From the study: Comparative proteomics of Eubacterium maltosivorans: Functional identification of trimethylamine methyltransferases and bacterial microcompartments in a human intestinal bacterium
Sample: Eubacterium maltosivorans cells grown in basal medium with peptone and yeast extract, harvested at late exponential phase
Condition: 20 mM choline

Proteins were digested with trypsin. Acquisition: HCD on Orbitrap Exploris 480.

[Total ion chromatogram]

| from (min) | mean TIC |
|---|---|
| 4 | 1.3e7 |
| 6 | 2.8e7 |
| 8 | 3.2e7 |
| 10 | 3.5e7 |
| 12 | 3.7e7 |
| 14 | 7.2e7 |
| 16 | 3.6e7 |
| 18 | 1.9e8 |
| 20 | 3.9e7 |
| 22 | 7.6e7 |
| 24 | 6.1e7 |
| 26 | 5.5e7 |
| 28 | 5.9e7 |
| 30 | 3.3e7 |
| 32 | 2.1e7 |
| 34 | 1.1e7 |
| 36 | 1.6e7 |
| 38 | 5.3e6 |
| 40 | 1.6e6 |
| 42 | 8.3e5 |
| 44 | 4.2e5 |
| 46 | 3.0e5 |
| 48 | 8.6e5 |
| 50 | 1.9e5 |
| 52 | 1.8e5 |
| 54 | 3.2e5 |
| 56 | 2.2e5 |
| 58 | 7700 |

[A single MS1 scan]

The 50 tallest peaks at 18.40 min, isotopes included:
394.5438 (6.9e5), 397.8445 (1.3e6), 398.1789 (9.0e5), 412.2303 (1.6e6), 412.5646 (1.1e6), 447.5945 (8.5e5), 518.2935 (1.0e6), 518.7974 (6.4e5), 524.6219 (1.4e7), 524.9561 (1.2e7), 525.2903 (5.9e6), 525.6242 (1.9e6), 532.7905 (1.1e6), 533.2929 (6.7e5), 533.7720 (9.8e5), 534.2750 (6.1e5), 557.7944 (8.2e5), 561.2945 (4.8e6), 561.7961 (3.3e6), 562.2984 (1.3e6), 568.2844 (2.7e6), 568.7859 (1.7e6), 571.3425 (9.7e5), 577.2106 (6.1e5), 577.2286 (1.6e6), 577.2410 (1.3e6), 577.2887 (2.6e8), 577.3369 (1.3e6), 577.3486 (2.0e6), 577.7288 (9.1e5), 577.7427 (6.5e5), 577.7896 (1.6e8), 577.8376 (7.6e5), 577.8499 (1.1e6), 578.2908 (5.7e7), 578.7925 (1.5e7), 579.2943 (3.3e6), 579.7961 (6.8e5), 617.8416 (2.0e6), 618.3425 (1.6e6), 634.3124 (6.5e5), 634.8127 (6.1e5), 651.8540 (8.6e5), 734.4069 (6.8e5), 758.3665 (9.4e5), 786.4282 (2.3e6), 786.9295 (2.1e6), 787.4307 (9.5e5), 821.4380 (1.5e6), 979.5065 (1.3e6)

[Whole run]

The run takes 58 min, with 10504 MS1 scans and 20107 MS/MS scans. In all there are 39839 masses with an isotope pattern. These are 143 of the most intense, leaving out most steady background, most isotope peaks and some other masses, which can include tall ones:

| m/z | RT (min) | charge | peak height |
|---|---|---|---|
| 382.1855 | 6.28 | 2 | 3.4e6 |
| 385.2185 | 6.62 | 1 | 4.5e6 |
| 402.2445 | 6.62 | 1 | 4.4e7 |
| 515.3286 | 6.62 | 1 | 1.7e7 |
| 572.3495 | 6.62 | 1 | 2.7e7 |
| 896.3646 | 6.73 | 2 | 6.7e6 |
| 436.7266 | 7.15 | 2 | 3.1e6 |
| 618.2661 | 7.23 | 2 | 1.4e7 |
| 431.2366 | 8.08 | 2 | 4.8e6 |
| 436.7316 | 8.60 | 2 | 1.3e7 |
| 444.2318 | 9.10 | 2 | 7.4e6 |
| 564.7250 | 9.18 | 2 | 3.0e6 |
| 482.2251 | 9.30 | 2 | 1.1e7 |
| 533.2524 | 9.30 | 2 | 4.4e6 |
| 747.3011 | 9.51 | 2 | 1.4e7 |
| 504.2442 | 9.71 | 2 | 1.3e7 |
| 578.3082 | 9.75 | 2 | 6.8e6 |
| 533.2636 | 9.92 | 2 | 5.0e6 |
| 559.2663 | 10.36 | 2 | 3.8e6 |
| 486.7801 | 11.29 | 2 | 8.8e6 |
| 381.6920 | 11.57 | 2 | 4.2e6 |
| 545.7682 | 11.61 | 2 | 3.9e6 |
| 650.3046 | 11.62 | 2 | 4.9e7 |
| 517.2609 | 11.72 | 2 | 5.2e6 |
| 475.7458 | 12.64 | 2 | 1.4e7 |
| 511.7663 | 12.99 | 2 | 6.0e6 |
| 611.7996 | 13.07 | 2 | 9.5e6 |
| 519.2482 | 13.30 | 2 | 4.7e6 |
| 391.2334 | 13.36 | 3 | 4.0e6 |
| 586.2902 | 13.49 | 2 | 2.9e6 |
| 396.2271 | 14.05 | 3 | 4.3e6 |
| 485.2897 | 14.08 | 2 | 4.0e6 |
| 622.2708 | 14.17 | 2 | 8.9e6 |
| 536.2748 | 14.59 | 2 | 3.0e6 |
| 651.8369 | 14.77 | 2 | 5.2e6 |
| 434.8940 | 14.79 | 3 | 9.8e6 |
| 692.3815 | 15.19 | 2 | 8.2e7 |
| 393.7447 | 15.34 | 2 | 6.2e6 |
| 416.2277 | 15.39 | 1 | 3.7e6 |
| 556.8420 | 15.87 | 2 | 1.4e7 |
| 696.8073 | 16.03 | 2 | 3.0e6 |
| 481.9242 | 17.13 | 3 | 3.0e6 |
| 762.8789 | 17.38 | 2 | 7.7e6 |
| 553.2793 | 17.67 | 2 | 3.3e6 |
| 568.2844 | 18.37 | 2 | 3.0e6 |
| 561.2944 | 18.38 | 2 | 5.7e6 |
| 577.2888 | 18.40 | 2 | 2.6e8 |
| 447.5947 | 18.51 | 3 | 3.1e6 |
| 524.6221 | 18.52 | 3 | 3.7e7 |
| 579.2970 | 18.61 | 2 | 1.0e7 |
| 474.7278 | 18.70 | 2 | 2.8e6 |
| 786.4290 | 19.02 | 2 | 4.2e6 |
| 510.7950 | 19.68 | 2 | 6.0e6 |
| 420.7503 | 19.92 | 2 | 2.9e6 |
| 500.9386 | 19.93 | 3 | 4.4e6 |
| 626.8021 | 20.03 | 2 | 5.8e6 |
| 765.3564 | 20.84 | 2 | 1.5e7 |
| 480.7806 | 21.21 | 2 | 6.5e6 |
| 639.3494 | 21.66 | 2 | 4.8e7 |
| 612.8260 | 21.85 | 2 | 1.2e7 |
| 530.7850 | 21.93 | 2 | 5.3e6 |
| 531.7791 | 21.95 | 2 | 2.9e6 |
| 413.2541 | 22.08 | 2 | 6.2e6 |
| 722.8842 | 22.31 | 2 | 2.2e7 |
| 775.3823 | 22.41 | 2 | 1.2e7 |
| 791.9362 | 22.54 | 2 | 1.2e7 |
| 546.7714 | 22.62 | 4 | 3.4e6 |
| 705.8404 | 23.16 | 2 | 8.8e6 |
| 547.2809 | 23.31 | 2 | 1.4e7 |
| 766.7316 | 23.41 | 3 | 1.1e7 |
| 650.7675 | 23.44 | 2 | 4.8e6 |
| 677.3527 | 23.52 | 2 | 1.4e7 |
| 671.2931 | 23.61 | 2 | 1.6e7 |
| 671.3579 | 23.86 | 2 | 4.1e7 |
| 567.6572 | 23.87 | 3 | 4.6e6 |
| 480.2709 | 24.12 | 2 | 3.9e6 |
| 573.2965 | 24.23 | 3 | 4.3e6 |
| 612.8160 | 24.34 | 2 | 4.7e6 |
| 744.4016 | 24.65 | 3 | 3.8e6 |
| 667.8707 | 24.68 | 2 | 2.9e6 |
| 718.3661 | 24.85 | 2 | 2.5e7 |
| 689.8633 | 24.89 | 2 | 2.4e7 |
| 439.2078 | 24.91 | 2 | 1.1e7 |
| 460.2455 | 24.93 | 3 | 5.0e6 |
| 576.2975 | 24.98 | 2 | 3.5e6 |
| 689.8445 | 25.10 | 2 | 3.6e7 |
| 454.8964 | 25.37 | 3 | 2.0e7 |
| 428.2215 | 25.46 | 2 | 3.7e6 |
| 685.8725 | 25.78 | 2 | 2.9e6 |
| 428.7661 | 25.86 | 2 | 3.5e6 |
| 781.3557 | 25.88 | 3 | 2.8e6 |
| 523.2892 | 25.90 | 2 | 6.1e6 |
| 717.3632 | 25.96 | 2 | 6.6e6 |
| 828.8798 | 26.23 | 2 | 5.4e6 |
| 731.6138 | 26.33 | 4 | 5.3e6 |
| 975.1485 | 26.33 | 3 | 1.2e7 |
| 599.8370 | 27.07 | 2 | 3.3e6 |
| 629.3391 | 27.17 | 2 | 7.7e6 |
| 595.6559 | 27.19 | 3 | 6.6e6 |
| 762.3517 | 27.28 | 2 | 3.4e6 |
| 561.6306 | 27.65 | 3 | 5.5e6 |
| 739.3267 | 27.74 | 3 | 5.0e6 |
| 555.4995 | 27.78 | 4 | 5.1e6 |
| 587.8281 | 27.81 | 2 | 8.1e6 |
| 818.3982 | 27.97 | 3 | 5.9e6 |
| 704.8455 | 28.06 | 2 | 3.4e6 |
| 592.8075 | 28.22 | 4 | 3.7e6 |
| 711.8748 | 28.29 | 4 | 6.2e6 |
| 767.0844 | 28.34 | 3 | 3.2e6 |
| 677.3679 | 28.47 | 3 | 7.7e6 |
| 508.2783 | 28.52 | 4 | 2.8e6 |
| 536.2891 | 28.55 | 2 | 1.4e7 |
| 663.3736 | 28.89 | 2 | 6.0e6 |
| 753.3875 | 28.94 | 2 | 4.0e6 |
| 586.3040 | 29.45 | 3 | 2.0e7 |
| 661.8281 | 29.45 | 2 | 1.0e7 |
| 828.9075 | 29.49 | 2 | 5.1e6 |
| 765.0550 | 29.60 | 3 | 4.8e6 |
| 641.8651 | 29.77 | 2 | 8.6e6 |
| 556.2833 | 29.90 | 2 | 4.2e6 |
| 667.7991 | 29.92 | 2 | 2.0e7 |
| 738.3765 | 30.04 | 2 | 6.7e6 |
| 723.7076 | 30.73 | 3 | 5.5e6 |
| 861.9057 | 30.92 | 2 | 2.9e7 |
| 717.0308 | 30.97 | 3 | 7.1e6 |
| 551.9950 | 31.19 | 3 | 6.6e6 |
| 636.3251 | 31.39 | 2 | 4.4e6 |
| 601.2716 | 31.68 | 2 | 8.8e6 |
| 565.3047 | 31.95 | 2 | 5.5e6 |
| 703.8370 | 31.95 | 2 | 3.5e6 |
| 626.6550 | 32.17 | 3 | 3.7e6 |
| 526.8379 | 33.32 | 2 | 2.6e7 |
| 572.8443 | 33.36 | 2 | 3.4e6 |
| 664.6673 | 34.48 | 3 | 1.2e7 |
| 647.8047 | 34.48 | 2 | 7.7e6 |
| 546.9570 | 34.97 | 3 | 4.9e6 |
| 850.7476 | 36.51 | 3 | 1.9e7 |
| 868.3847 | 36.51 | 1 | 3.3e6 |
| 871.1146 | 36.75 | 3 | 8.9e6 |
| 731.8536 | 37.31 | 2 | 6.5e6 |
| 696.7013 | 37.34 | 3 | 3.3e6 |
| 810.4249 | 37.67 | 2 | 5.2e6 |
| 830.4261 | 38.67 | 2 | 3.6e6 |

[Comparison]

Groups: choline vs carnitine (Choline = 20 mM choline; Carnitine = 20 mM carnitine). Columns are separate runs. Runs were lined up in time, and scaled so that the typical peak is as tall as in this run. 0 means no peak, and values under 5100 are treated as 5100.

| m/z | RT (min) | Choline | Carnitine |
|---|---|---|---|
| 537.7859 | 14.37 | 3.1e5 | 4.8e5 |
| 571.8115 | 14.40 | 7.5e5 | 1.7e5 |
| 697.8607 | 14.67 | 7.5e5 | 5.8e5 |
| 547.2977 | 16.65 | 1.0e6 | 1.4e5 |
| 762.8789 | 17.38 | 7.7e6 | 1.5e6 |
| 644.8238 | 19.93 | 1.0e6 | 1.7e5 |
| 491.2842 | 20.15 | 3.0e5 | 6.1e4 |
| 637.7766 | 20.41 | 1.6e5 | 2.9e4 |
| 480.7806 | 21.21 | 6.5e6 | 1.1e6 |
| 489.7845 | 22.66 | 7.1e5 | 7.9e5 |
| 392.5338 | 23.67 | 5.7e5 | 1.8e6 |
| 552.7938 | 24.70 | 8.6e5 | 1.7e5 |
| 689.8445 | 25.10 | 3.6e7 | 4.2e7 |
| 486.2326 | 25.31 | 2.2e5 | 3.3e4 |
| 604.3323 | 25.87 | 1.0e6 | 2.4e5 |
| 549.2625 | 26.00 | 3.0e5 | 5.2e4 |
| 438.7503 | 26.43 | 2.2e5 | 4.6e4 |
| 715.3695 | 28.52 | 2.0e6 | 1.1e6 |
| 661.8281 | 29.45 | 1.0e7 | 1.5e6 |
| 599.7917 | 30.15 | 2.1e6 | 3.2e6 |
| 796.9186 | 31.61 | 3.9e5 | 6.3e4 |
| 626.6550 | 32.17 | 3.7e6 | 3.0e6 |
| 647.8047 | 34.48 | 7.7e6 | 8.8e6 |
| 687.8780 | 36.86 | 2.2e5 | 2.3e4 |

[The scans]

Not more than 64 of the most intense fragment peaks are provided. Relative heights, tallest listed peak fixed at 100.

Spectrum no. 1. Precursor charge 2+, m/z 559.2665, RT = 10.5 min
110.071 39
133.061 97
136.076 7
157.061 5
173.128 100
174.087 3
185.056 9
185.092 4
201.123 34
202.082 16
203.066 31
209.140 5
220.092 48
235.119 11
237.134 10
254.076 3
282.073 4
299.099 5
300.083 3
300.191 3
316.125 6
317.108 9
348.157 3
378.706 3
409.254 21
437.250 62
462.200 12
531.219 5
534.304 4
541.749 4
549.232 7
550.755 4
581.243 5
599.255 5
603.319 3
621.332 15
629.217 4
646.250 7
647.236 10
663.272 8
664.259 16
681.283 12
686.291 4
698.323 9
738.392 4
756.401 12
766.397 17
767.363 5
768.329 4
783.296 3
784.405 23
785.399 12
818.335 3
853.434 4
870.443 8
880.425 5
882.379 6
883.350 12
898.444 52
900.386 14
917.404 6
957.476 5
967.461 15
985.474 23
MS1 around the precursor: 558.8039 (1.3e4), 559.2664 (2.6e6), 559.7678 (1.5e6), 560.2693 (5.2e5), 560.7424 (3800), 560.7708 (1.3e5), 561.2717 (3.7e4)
Peak assignments:
133.061	y1
220.092	y2
681.283	y6
818.335	y7
917.404	y8
201.123	b2
300.191	b3
437.250	b4
534.304	b5
621.332	b6
784.405	b7
898.444	b8
985.474	b9
202.082	y2-H2O
203.066	y2-NH3
316.125	y3-H2O
317.108	y3-NH3
663.272	y6-H2O
664.259	y6-NH3
900.386	y8-NH3
603.319	b6-H2O
766.397	b7-H2O
880.425	b8-H2O
967.461	b9-H2O
173.128	a2
409.254	a4
756.401	a7
870.443	a8
957.476	a9
550.755	parent-NH3(2+)
185.092	internal PS
209.140	internal VH-CO
235.119	internal HP
237.134	internal VH
348.157	internal PSY
462.200	internal PSYN
549.232	internal PSYNS
110.071	imm(H)
136.076	imm(Y)
Shortlist:
* SIVHPSYNSN | 99%

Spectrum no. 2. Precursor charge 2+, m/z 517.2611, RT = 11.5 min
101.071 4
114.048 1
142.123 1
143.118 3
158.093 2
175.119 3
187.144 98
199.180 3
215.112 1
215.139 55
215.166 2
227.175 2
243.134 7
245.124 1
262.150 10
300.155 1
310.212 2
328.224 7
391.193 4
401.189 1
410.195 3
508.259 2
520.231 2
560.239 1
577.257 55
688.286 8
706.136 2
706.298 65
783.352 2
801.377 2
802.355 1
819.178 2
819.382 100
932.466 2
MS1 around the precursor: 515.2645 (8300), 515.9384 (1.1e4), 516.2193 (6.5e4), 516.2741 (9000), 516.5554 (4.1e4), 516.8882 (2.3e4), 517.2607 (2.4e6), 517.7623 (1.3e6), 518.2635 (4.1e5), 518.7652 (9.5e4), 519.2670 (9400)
Peak assignments:
175.119	y1
262.150	y2
391.193	y3
520.231	y4
577.257	y5
706.298	y6
819.382	y7
410.195	y7(2+)
932.466	y8
215.139	b2
328.224	b3
158.093	y1-NH3
245.124	y2-NH3
688.286	y6-H2O
801.377	y7-H2O
802.355	y7-NH3
401.189	y7-H2O(2+)
310.212	b3-H2O
187.144	a2
508.259	parent-H2O(2+)
199.180	internal LL-CO
227.175	internal LL
243.134	internal LE
300.155	internal LEG
Shortlist:
* TLLEGEESR | 99%

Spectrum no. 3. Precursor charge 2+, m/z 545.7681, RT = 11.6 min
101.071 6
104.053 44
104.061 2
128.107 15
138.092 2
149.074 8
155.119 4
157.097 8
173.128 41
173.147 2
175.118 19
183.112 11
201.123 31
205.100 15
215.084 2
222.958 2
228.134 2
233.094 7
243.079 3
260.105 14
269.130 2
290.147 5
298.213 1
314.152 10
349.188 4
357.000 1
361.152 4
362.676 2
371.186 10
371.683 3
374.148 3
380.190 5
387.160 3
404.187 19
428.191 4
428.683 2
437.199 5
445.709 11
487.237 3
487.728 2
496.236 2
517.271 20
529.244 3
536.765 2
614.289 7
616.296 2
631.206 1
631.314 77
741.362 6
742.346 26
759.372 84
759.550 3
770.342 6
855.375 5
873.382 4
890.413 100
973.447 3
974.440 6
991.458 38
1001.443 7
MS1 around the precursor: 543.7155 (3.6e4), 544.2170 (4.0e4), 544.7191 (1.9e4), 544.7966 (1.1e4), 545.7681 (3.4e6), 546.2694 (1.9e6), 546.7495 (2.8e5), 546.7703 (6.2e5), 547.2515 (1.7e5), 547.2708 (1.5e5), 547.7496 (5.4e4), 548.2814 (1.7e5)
Peak assignments:
175.118	y1
290.147	y2
404.187	y3
517.271	y4
631.314	y5
759.372	y6
380.190	y6(2+)
890.413	y7
445.709	y7(2+)
991.458	y8
496.236	y8(2+)
201.123	b2
387.160	y3-NH3
614.289	y5-NH3
741.362	y6-H2O
742.346	y6-NH3
371.186	y6-H2O(2+)
873.382	y7-NH3
437.199	y7-NH3(2+)
973.447	y8-H2O
974.440	y8-NH3
183.112	b2-H2O
314.152	b3-H2O
173.128	a2
536.765	parent-H2O(2+)
205.100	internal TM-CO
215.084	internal TM-H2O
228.134	internal NL
233.094	internal TM
260.105	internal MQ
361.152	internal TMQ
374.148	internal MQN
101.071	imm(Q)
104.053	imm(M)
Shortlist:
* VTMQNLNDR | 99%

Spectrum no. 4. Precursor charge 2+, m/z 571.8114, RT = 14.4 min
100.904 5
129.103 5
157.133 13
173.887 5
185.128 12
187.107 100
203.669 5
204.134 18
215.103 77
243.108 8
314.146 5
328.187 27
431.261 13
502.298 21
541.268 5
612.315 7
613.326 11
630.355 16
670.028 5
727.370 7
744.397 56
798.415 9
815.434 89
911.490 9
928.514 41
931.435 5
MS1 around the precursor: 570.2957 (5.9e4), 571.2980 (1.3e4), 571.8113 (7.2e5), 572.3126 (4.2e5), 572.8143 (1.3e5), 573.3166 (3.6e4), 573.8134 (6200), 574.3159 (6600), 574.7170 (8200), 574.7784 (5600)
Peak assignments:
204.134	y2
431.261	y4
502.298	y5
630.355	y6
744.397	y7
815.434	y8
928.514	y9
215.103	b2
328.187	b3
129.103	y1-H2O
613.326	y6-NH3
727.370	y7-NH3
798.415	y8-NH3
911.490	y9-NH3
187.107	a2
157.133	internal LA-CO
185.128	internal LA
243.108	internal NQ
314.146	internal ANQ
Shortlist:
* DVLANQANLGK | 99%

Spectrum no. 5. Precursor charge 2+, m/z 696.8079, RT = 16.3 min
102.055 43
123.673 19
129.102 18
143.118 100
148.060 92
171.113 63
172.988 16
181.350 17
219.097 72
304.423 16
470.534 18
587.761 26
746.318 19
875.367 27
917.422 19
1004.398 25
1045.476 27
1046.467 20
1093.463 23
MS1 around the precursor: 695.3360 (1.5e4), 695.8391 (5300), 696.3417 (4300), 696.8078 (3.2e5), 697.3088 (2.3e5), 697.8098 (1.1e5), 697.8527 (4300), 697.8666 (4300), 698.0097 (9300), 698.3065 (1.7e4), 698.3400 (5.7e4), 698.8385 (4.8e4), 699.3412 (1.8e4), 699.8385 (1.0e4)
Peak assignments:
148.060	y1
219.097	y2
1093.463	y9
171.113	b2
1045.476	b9
587.761	b10(2+)
143.118	a2
102.055	imm(E)
Shortlist:
* AVEC[Propionamide]AKGWEEAE | 35%

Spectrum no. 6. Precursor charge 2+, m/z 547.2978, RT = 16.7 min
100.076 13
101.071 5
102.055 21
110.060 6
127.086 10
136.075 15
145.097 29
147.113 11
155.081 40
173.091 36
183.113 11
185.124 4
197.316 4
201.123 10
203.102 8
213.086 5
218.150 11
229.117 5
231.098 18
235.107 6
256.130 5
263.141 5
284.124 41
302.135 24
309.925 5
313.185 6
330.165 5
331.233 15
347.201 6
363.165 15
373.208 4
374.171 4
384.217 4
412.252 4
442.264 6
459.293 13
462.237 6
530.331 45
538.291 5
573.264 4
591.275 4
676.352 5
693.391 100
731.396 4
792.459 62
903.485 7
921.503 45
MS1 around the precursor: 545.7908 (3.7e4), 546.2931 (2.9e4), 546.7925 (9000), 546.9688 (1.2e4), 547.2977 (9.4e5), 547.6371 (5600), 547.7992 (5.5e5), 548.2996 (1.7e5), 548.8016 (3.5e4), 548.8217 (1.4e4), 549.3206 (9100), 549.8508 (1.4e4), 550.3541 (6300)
Peak assignments:
147.113	y1
218.150	y2
331.233	y3
459.293	y4
530.331	y5
693.391	y6
347.201	y6(2+)
792.459	y7
921.503	y8
173.091	b2
302.135	b3
201.123	y2-NH3
442.264	y4-NH3
903.485	y8-H2O
155.081	b2-H2O
284.124	b3-H2O
145.097	a2
538.291	parent-H2O(2+)
203.102	internal TE-CO
213.086	internal TE-H2O
229.117	internal EV
231.098	internal TE
235.107	internal YA
263.141	internal VY
313.185	internal AQL
330.165	internal TEV
363.165	internal YAQ
462.237	internal VYAQ
101.071	imm(Q)
102.055	imm(E)
136.075	imm(Y)
Shortlist:
* ATEVYAQLAK | 99%

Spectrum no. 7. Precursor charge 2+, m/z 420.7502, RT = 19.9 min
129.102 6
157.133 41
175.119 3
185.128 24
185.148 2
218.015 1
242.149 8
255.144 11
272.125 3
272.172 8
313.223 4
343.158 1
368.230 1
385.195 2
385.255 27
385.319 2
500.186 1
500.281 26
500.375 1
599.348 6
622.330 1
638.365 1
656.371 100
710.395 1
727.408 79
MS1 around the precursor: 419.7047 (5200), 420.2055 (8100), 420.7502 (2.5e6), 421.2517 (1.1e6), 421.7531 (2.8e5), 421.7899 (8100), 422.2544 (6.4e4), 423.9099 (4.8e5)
Peak assignments:
175.119	y1
272.172	y2
385.255	y3
500.281	y4
599.348	y5
656.371	y6
727.408	y7
185.128	b2
242.149	b3
255.144	y2-NH3
368.230	y3-NH3
638.365	y6-H2O
157.133	a2
272.125	internal GVD
343.158	internal AGVD
Shortlist:
* IAGVDLPR | 99%

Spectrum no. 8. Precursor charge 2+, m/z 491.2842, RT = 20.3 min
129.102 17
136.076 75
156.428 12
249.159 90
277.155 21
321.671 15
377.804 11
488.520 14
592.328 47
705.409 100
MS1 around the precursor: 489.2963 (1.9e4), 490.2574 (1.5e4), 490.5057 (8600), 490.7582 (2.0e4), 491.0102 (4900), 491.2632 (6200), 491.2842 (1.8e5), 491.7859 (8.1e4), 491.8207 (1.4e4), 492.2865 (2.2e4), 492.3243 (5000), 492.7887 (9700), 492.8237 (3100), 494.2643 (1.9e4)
Peak assignments:
592.328	y6
705.409	y7
277.155	b2
129.102	y1-H2O
249.159	a2
136.076	imm(Y)
Shortlist:
* YIIGTISSK | 90%

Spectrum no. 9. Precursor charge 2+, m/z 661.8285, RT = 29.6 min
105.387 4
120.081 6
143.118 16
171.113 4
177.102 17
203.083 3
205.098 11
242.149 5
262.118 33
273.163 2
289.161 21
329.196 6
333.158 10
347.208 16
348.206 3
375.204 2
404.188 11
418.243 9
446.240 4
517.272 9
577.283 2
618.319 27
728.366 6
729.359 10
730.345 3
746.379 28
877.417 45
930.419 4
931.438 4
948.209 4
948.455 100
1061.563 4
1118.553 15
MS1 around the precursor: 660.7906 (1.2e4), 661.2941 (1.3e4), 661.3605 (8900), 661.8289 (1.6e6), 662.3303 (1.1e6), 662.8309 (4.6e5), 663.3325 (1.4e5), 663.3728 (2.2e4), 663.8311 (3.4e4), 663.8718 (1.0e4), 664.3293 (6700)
Peak assignments:
289.161	y3
404.188	y4
517.272	y5
618.319	y6
746.379	y7
877.417	y8
948.455	y9
1118.553	y11
205.098	b2
262.118	b3
375.204	b4
446.240	b5
577.283	b6
728.366	y7-H2O
729.359	y7-NH3
177.102	a2
347.208	a4
418.243	a5
143.118	internal GI-CO
171.113	internal GI
203.083	internal AM
242.149	internal GIA
120.081	imm(F)
Shortlist:
* GFGIAMQTLDGGR | 99%

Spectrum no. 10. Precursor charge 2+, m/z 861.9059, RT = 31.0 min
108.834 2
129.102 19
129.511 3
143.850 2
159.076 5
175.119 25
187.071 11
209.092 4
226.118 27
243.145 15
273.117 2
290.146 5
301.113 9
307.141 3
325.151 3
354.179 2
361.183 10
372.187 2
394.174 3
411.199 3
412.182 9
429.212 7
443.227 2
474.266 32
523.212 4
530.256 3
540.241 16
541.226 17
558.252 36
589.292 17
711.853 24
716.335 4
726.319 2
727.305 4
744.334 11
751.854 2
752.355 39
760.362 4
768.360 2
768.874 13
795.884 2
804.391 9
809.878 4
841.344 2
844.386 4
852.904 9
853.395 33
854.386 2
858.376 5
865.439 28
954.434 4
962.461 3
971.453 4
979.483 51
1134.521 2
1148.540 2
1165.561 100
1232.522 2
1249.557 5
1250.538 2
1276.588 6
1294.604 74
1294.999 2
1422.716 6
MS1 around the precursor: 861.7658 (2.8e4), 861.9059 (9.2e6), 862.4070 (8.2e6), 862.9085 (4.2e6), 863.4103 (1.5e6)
Peak assignments:
175.119	y1
290.146	y2
361.183	y3
474.266	y4
589.292	y5
752.355	y6
865.439	y7
979.483	y8
1165.561	y9
1294.604	y10
711.853	y11(2+)
768.874	y12(2+)
804.391	y13(2+)
187.071	b2
301.113	b3
429.212	b4
558.252	b5
744.334	b6
858.376	b7
971.453	b8
1134.521	b9
1249.557	b10
962.461	y8-NH3
1148.540	y9-NH3
1276.588	y10-H2O
760.362	y12-NH3(2+)
795.884	y13-NH3(2+)
411.199	b4-H2O
412.182	b4-NH3
540.241	b5-H2O
541.226	b5-NH3
726.319	b6-H2O
727.305	b6-NH3
841.344	b7-NH3
954.434	b8-NH3
1232.522	b10-NH3
159.076	a2
273.117	a3
530.256	a5
716.335	a6
852.904	parent-H2O(2+)
853.395	parent-NH3(2+)
243.145	internal NK
354.179	internal NKE-H2O
372.187	internal NKE
443.227	internal ANKE
Shortlist:
* DANKEWNLYDLADR | 99%

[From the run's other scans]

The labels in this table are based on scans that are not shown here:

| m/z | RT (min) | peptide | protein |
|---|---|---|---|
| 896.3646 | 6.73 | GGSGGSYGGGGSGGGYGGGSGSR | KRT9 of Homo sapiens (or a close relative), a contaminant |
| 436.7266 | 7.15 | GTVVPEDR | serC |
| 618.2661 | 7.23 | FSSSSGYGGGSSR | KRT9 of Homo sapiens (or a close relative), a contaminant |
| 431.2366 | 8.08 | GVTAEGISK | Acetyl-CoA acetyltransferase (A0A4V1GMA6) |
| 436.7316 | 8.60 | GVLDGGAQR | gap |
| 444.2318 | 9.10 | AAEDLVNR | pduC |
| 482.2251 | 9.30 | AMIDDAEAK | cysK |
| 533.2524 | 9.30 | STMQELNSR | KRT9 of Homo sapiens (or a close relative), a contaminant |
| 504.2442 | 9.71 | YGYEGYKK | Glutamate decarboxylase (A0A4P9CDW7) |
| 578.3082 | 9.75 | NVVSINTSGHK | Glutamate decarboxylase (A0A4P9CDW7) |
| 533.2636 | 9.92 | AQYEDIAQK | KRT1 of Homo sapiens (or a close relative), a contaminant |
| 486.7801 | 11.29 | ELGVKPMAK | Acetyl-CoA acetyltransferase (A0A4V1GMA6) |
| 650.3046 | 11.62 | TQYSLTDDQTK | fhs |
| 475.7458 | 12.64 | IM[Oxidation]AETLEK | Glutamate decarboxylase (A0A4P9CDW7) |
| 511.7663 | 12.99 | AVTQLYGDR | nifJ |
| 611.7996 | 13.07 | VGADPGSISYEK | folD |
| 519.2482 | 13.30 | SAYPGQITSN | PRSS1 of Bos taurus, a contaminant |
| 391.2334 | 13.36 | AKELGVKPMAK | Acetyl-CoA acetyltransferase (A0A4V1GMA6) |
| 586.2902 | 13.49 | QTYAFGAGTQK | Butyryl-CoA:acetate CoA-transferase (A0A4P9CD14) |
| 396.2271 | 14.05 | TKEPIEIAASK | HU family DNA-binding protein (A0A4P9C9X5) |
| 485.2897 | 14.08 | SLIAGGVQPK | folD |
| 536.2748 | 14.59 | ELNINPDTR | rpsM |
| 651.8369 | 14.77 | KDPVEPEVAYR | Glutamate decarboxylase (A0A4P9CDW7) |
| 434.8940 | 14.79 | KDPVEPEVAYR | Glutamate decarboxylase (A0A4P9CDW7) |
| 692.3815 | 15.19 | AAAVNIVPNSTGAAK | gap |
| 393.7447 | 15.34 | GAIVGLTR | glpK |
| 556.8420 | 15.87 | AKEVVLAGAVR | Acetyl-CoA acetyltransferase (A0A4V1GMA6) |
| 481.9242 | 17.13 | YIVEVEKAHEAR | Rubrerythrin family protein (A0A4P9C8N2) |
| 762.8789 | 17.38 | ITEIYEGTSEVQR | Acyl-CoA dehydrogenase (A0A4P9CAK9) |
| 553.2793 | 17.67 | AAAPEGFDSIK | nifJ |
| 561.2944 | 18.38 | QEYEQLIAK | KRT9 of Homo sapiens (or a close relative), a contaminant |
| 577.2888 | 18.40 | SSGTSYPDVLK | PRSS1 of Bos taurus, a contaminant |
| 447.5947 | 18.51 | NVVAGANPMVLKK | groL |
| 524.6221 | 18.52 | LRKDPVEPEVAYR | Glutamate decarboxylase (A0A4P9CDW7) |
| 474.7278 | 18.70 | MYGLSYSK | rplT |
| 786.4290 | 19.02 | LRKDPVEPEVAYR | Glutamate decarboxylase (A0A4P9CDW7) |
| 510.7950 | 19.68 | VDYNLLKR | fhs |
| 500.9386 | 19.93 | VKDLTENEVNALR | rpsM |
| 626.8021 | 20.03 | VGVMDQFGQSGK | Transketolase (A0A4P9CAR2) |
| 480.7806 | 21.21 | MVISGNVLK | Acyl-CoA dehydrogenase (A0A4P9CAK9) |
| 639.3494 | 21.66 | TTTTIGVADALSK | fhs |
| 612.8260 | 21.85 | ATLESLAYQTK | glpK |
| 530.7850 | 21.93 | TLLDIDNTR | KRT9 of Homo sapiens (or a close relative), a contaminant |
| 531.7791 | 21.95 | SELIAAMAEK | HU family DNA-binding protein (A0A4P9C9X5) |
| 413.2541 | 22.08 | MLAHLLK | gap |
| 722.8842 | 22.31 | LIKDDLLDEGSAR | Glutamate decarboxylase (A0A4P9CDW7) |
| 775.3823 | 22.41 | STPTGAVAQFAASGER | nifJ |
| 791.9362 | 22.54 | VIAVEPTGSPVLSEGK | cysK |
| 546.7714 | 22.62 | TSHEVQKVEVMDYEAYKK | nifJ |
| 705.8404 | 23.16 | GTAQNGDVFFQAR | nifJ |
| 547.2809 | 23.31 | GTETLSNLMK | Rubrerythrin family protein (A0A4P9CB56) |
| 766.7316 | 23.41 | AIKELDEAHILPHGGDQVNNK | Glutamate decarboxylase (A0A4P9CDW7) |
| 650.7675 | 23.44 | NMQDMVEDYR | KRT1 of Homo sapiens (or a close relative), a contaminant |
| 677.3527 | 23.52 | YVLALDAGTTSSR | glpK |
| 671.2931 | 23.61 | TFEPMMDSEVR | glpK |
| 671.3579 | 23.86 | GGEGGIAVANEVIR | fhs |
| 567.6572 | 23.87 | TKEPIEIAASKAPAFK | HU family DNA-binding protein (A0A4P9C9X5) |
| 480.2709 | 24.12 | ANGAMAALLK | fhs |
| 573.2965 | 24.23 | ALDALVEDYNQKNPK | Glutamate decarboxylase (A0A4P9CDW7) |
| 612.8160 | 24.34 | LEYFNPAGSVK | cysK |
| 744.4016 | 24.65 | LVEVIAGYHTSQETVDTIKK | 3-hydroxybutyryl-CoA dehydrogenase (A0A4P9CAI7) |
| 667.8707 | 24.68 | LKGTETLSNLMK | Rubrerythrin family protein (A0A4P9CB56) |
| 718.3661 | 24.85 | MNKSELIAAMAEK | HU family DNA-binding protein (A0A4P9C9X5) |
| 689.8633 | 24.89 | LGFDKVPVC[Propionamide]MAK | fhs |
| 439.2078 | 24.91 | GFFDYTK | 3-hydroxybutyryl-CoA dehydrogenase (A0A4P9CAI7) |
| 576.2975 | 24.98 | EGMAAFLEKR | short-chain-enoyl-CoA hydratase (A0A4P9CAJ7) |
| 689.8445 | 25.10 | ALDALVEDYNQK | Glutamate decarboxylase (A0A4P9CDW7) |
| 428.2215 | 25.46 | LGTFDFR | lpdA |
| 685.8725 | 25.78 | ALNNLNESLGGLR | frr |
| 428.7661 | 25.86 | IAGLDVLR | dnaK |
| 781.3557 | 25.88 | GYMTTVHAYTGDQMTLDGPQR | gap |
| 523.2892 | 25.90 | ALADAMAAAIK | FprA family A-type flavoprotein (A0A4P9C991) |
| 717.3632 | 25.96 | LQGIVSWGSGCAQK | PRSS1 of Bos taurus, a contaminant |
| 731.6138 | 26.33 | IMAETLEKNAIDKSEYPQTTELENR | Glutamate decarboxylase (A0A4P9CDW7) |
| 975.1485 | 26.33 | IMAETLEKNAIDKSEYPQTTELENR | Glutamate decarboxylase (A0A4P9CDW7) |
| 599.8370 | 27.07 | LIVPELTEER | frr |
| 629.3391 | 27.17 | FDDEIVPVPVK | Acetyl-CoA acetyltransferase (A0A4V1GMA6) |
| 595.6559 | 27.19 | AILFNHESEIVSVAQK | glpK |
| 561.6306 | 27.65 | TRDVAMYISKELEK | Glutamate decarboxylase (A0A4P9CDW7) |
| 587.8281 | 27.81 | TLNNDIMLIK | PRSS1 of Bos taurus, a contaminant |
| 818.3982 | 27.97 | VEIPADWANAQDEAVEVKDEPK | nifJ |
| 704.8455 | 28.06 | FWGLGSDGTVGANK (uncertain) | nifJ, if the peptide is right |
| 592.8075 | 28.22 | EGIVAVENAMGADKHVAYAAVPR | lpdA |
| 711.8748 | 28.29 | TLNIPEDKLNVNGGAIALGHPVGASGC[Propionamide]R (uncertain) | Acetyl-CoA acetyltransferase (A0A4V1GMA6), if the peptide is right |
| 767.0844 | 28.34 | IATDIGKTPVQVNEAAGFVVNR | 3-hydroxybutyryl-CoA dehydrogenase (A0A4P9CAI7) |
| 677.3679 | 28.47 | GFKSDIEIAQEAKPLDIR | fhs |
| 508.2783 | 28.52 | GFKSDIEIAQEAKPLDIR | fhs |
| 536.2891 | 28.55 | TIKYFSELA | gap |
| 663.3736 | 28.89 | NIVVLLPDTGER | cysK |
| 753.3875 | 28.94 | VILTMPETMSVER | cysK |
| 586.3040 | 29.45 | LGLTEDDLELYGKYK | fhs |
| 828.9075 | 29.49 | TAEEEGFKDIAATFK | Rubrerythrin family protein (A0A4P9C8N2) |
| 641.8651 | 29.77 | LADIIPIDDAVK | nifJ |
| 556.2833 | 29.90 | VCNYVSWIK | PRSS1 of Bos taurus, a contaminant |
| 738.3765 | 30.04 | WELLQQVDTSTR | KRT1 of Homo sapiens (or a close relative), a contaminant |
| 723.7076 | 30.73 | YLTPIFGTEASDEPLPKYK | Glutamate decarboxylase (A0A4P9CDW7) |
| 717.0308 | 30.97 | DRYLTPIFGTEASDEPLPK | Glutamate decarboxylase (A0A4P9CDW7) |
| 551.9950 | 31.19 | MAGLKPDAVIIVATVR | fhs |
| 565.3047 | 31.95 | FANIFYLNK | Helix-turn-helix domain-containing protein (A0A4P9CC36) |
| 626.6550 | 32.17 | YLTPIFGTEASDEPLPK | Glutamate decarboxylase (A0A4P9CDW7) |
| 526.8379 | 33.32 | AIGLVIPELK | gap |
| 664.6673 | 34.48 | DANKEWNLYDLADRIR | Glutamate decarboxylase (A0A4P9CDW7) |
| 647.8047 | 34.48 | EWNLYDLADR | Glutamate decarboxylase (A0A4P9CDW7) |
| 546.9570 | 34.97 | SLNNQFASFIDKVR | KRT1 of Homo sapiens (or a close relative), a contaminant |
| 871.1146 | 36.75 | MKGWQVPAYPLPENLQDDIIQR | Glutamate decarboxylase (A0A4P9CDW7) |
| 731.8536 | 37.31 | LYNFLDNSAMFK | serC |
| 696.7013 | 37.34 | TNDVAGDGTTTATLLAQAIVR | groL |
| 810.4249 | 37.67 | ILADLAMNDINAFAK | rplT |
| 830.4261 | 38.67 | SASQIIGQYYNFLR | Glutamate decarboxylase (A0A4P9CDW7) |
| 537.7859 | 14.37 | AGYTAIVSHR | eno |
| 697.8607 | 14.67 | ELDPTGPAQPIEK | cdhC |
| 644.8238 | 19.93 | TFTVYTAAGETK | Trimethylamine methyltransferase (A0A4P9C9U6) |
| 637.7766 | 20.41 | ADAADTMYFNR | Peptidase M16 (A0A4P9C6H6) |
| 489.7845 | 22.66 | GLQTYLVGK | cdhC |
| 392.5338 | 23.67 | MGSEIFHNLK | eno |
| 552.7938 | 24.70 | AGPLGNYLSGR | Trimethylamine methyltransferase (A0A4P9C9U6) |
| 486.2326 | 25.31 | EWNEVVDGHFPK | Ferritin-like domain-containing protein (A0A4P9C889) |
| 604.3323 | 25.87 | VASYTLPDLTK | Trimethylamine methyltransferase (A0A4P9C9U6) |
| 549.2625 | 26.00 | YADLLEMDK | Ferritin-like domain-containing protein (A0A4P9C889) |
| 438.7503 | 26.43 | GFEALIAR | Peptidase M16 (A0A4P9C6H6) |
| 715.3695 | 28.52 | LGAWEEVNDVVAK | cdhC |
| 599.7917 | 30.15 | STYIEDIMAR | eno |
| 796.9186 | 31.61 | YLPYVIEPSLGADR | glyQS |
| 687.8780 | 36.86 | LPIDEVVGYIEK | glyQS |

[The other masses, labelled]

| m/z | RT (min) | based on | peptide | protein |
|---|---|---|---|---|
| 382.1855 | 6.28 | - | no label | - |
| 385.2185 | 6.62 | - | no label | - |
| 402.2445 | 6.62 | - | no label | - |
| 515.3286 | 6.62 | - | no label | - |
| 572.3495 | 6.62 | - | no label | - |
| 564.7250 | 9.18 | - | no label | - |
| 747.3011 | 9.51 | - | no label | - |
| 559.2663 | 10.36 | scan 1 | SIVHPSYNSN | PRSS1 of Bos taurus, a contaminant |
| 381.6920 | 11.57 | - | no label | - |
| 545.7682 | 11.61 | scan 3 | VTMQNLNDR | KRT10 of Homo sapiens (or a close relative), a contaminant |
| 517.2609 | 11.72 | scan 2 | TLLEGEESR | KRT1 of Homo sapiens (or a close relative), a contaminant |
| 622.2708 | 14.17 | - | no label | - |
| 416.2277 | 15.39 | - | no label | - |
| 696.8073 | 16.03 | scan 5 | AVEC[Propionamide]AKGWEEAE (only a guess) | glpK, if the peptide is right |
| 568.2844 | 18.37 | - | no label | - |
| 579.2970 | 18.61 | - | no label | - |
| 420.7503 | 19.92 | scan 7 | IAGVDLPR | rpsM |
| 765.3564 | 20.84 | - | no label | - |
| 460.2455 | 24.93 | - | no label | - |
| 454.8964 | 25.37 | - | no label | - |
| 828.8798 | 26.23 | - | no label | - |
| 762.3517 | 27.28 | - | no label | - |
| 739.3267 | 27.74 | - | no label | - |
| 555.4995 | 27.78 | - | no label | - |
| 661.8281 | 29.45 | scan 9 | GFGIAMQTLDGGR | Acyl-CoA dehydrogenase (A0A4P9CAK9) |
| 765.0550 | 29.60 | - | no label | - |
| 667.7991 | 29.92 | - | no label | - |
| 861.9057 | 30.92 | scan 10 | DANKEWNLYDLADR | Glutamate decarboxylase (A0A4P9CDW7) |
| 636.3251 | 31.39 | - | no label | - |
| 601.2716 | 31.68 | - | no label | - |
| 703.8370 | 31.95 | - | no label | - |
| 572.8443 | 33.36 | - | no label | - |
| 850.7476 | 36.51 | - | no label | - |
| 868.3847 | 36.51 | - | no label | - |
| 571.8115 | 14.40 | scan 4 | DVLANQANLGK | Ferritin-like domain-containing protein (A0A4P9C889) |
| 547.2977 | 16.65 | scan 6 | ATEVYAQLAK | glyQS |
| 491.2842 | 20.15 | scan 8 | YIIGTISSK | Peptidase M16 (A0A4P9C6H6) |

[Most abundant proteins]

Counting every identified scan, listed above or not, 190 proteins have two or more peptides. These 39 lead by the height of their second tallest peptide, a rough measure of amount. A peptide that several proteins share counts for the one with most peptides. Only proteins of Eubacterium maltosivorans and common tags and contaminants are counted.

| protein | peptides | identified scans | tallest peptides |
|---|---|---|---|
| Formate--tetrahydrofolate ligase (fhs, A0A4P9C900) | 26 | 58 | 4.9e7 4.8e7 4.1e7 |
| Glutamate decarboxylase (CPZ25_017700, A0A4P9CDW7) | 38 | 120 | 3.7e7 3.6e7 2.9e7 |
| Glyceraldehyde-3-phosphate dehydrogenase (gap, A0A4P9CD46) | 18 | 38 | 8.2e7 2.6e7 1.4e7 |
| Glycerol kinase (glpK, A0A4P9C9B7) | 13 | 28 | 1.6e7 1.4e7 1.2e7 |
| Keratin, type I cytoskeletal 9 (KRT9, P35527, Homo sapiens), a common contaminant | 14 | 26 | 1.4e7 1.3e7 6.7e6 |
| Serine protease 1 (PRSS1, P00760, Bos taurus), a common contaminant | 18 | 58 | 2.6e8 1.2e7 8.1e6 |
| Cysteine synthase (cysK, A0A4P9CC48) | 12 | 19 | 1.2e7 1.1e7 6.0e6 |
| Pyruvate:ferredoxin oxidoreductase (nifJ, A0A4P9C5U9) | 33 | 64 | 1.2e7 8.8e6 8.6e6 |
| Acetyl-CoA acetyltransferase (CPZ25_015195, A0A4V1GMA6) | 15 | 41 | 1.4e7 8.8e6 7.7e6 |
| Acyl-CoA dehydrogenase (CPZ25_015210, A0A4P9CAK9) | 16 | 28 | 1.0e7 7.7e6 6.5e6 |
| Keratin, type II cytoskeletal 1 (KRT1, P04264, Homo sapiens), a common contaminant | 22 | 38 | 6.7e6 5.2e6 5.0e6 |
| HU family DNA-binding protein (CPZ25_009200, A0A4P9C9X5) | 7 | 28 | 2.5e7 4.6e6 4.3e6 |
| Bifunctional protein FolD (folD, A0A4P9CB19) | 6 | 15 | 9.5e6 4.0e6 2.0e6 |
| 3-hydroxybutyryl-CoA dehydrogenase (CPZ25_015205, A0A4P9CAI7) | 5 | 9 | 1.1e7 3.8e6 3.2e6 |
| Dihydrolipoyl dehydrogenase (lpdA, A0A4P9CBA1) | 5 | 6 | 3.7e6 3.7e6 2.1e6 |
| Keratin, type I cytoskeletal 10 (KRT10, P13645, Homo sapiens), a common contaminant | 18 | 33 | 3.9e6 3.6e6 2.6e6 |
| Chaperonin GroEL (groL, A0A4P9CBZ7) | 14 | 21 | 3.3e6 3.1e6 2.8e6 |
| Phosphoserine aminotransferase (serC, A0A4P9CB50) | 9 | 17 | 6.5e6 3.1e6 2.6e6 |
| Rubrerythrin family protein (CPZ25_011190, A0A4P9C8N2) | 11 | 22 | 5.1e6 3.0e6 1.6e6 |
| Small ribosomal subunit protein uS13 (rpsM, A0A4P9C8H4) | 6 | 10 | 4.4e6 3.0e6 2.9e6 |
| Rubrerythrin family protein (CPZ25_016520, A0A4P9CB56) | 5 | 14 | 1.4e7 2.9e6 1.4e6 |
| Ribosome-recycling factor (frr, A0A2A5TA57) | 4 | 6 | 3.3e6 2.9e6 6.0e5 |
| Large ribosomal subunit protein bL20 (rplT, A0A4P9C512) | 4 | 8 | 5.2e6 2.8e6 1.1e6 |
| XRE family transcriptional regulator (CPZ25_014255, A0A4P9CA74) | 3 | 6 | 2.8e6 2.7e6 1.1e6 |
| short-chain-enoyl-CoA hydratase (CPZ25_015200, A0A4P9CAJ7) | 10 | 20 | 3.5e6 2.5e6 1.7e6 |
| GGGtGRT protein (CPZ25_016665, A0A4V1GMD3) | 5 | 12 | 2.3e6 2.2e6 1.2e6 |
| FprA family A-type flavoprotein (CPZ25_007960, A0A4P9C991) | 5 | 7 | 6.1e6 2.1e6 4.5e5 |
| Fructose-1,6-bisphosphate aldolase, class II (fba, A0A4P9CD99) | 12 | 19 | 2.8e6 1.9e6 1.2e6 |
| 2-oxoacid:acceptor oxidoreductase subunit alpha (CPZ25_016880, A0A4P9CBB2) | 7 | 13 | 2.1e6 1.8e6 6.7e5 |
| Small ribosomal subunit protein uS4 (rpsD, A0A4P9CAH6) | 4 | 6 | 2.2e6 1.8e6 1.2e6 |
| V-type ATP synthase alpha chain (atpA, A0A4P9CF48) | 11 | 17 | 2.5e6 1.7e6 1.4e6 |
| Keratin, type II cytoskeletal 2 epidermal (KRT2, P35908, Homo sapiens), a common contaminant | 8 | 15 | 2.2e6 1.7e6 1.2e6 |
| Butyryl-CoA:acetate CoA-transferase (CPZ25_020360, A0A4P9CD14) | 8 | 12 | 2.9e6 1.7e6 1.3e6 |
| Large ribosomal subunit protein uL2 (rplB, A0A4V1GM18) | 7 | 11 | 1.8e6 1.7e6 1.1e6 |
| Transketolase (CPZ25_010840, A0A4P9CAR2) | 7 | 8 | 5.8e6 1.7e6 9.7e5 |
| Chaperone protein DnaK (dnaK, A0A4P9CEY8) | 14 | 20 | 3.5e6 1.6e6 9.0e5 |
| Propanediol dehydratase medium subunit PduD (pduD, A0A4P9C8G2) | 7 | 13 | 2.2e6 1.6e6 1.3e6 |
| Phosphoglycerate kinase (pgk, A0A4V1GMC8) | 2 | 2 | 1.6e6 1.6e6 |
| CsbD family protein (CPZ25_002860, A0A4P9C4G3) | 8 | 22 | 1.6e6 1.5e6 1.4e6 |

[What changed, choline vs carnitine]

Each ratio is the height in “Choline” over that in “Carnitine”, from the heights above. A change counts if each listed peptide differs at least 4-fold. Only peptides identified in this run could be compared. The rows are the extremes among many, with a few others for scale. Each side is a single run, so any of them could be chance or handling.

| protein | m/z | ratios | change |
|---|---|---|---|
| Glycine--tRNA ligase (glyQS, A0A4P9CCK3) | 547.2977, 796.9186, 687.8780 | 7.1, 6.2, 9.6 | higher in Choline |
| Acyl-CoA dehydrogenase (CPZ25_015210, A0A4P9CAK9) | 661.8281, 762.8789, 480.7806 | 6.7, 5.1, 5.9 | higher in Choline |
| Ferritin-like domain-containing protein (CPZ25_010205, A0A4P9C889) | 571.8115, 549.2625, 486.2326 | 4.4, 5.8, 6.7 | higher in Choline |
| Trimethylamine methyltransferase (CPZ25_013865, A0A4P9C9U6) | 604.3323, 644.8238, 552.7938 | 4.2, 5.9, 5.1 | higher in Choline |
| Peptidase M16 (CPZ25_006510, A0A4P9C6H6) | 491.2842, 438.7503, 637.7766 | 4.9, 4.8, 5.5 | higher in Choline |
| CO-methylating acetyl-CoA synthase (cdhC, A0A4P9CC37) | 715.3695, 697.8607, 489.7845 | 1.8, 1.3, 0.9 | no clear change |
| Glutamate decarboxylase (CPZ25_017700, A0A4P9CDW7) | 689.8445, 647.8047, 626.6550 | 0.86, 0.88, 1.2 | no clear change |
| Enolase (eno, A0A4P9C965) | 599.7917, 392.5338, 537.7859 | 0.66, 0.32, 0.65 | no clear change |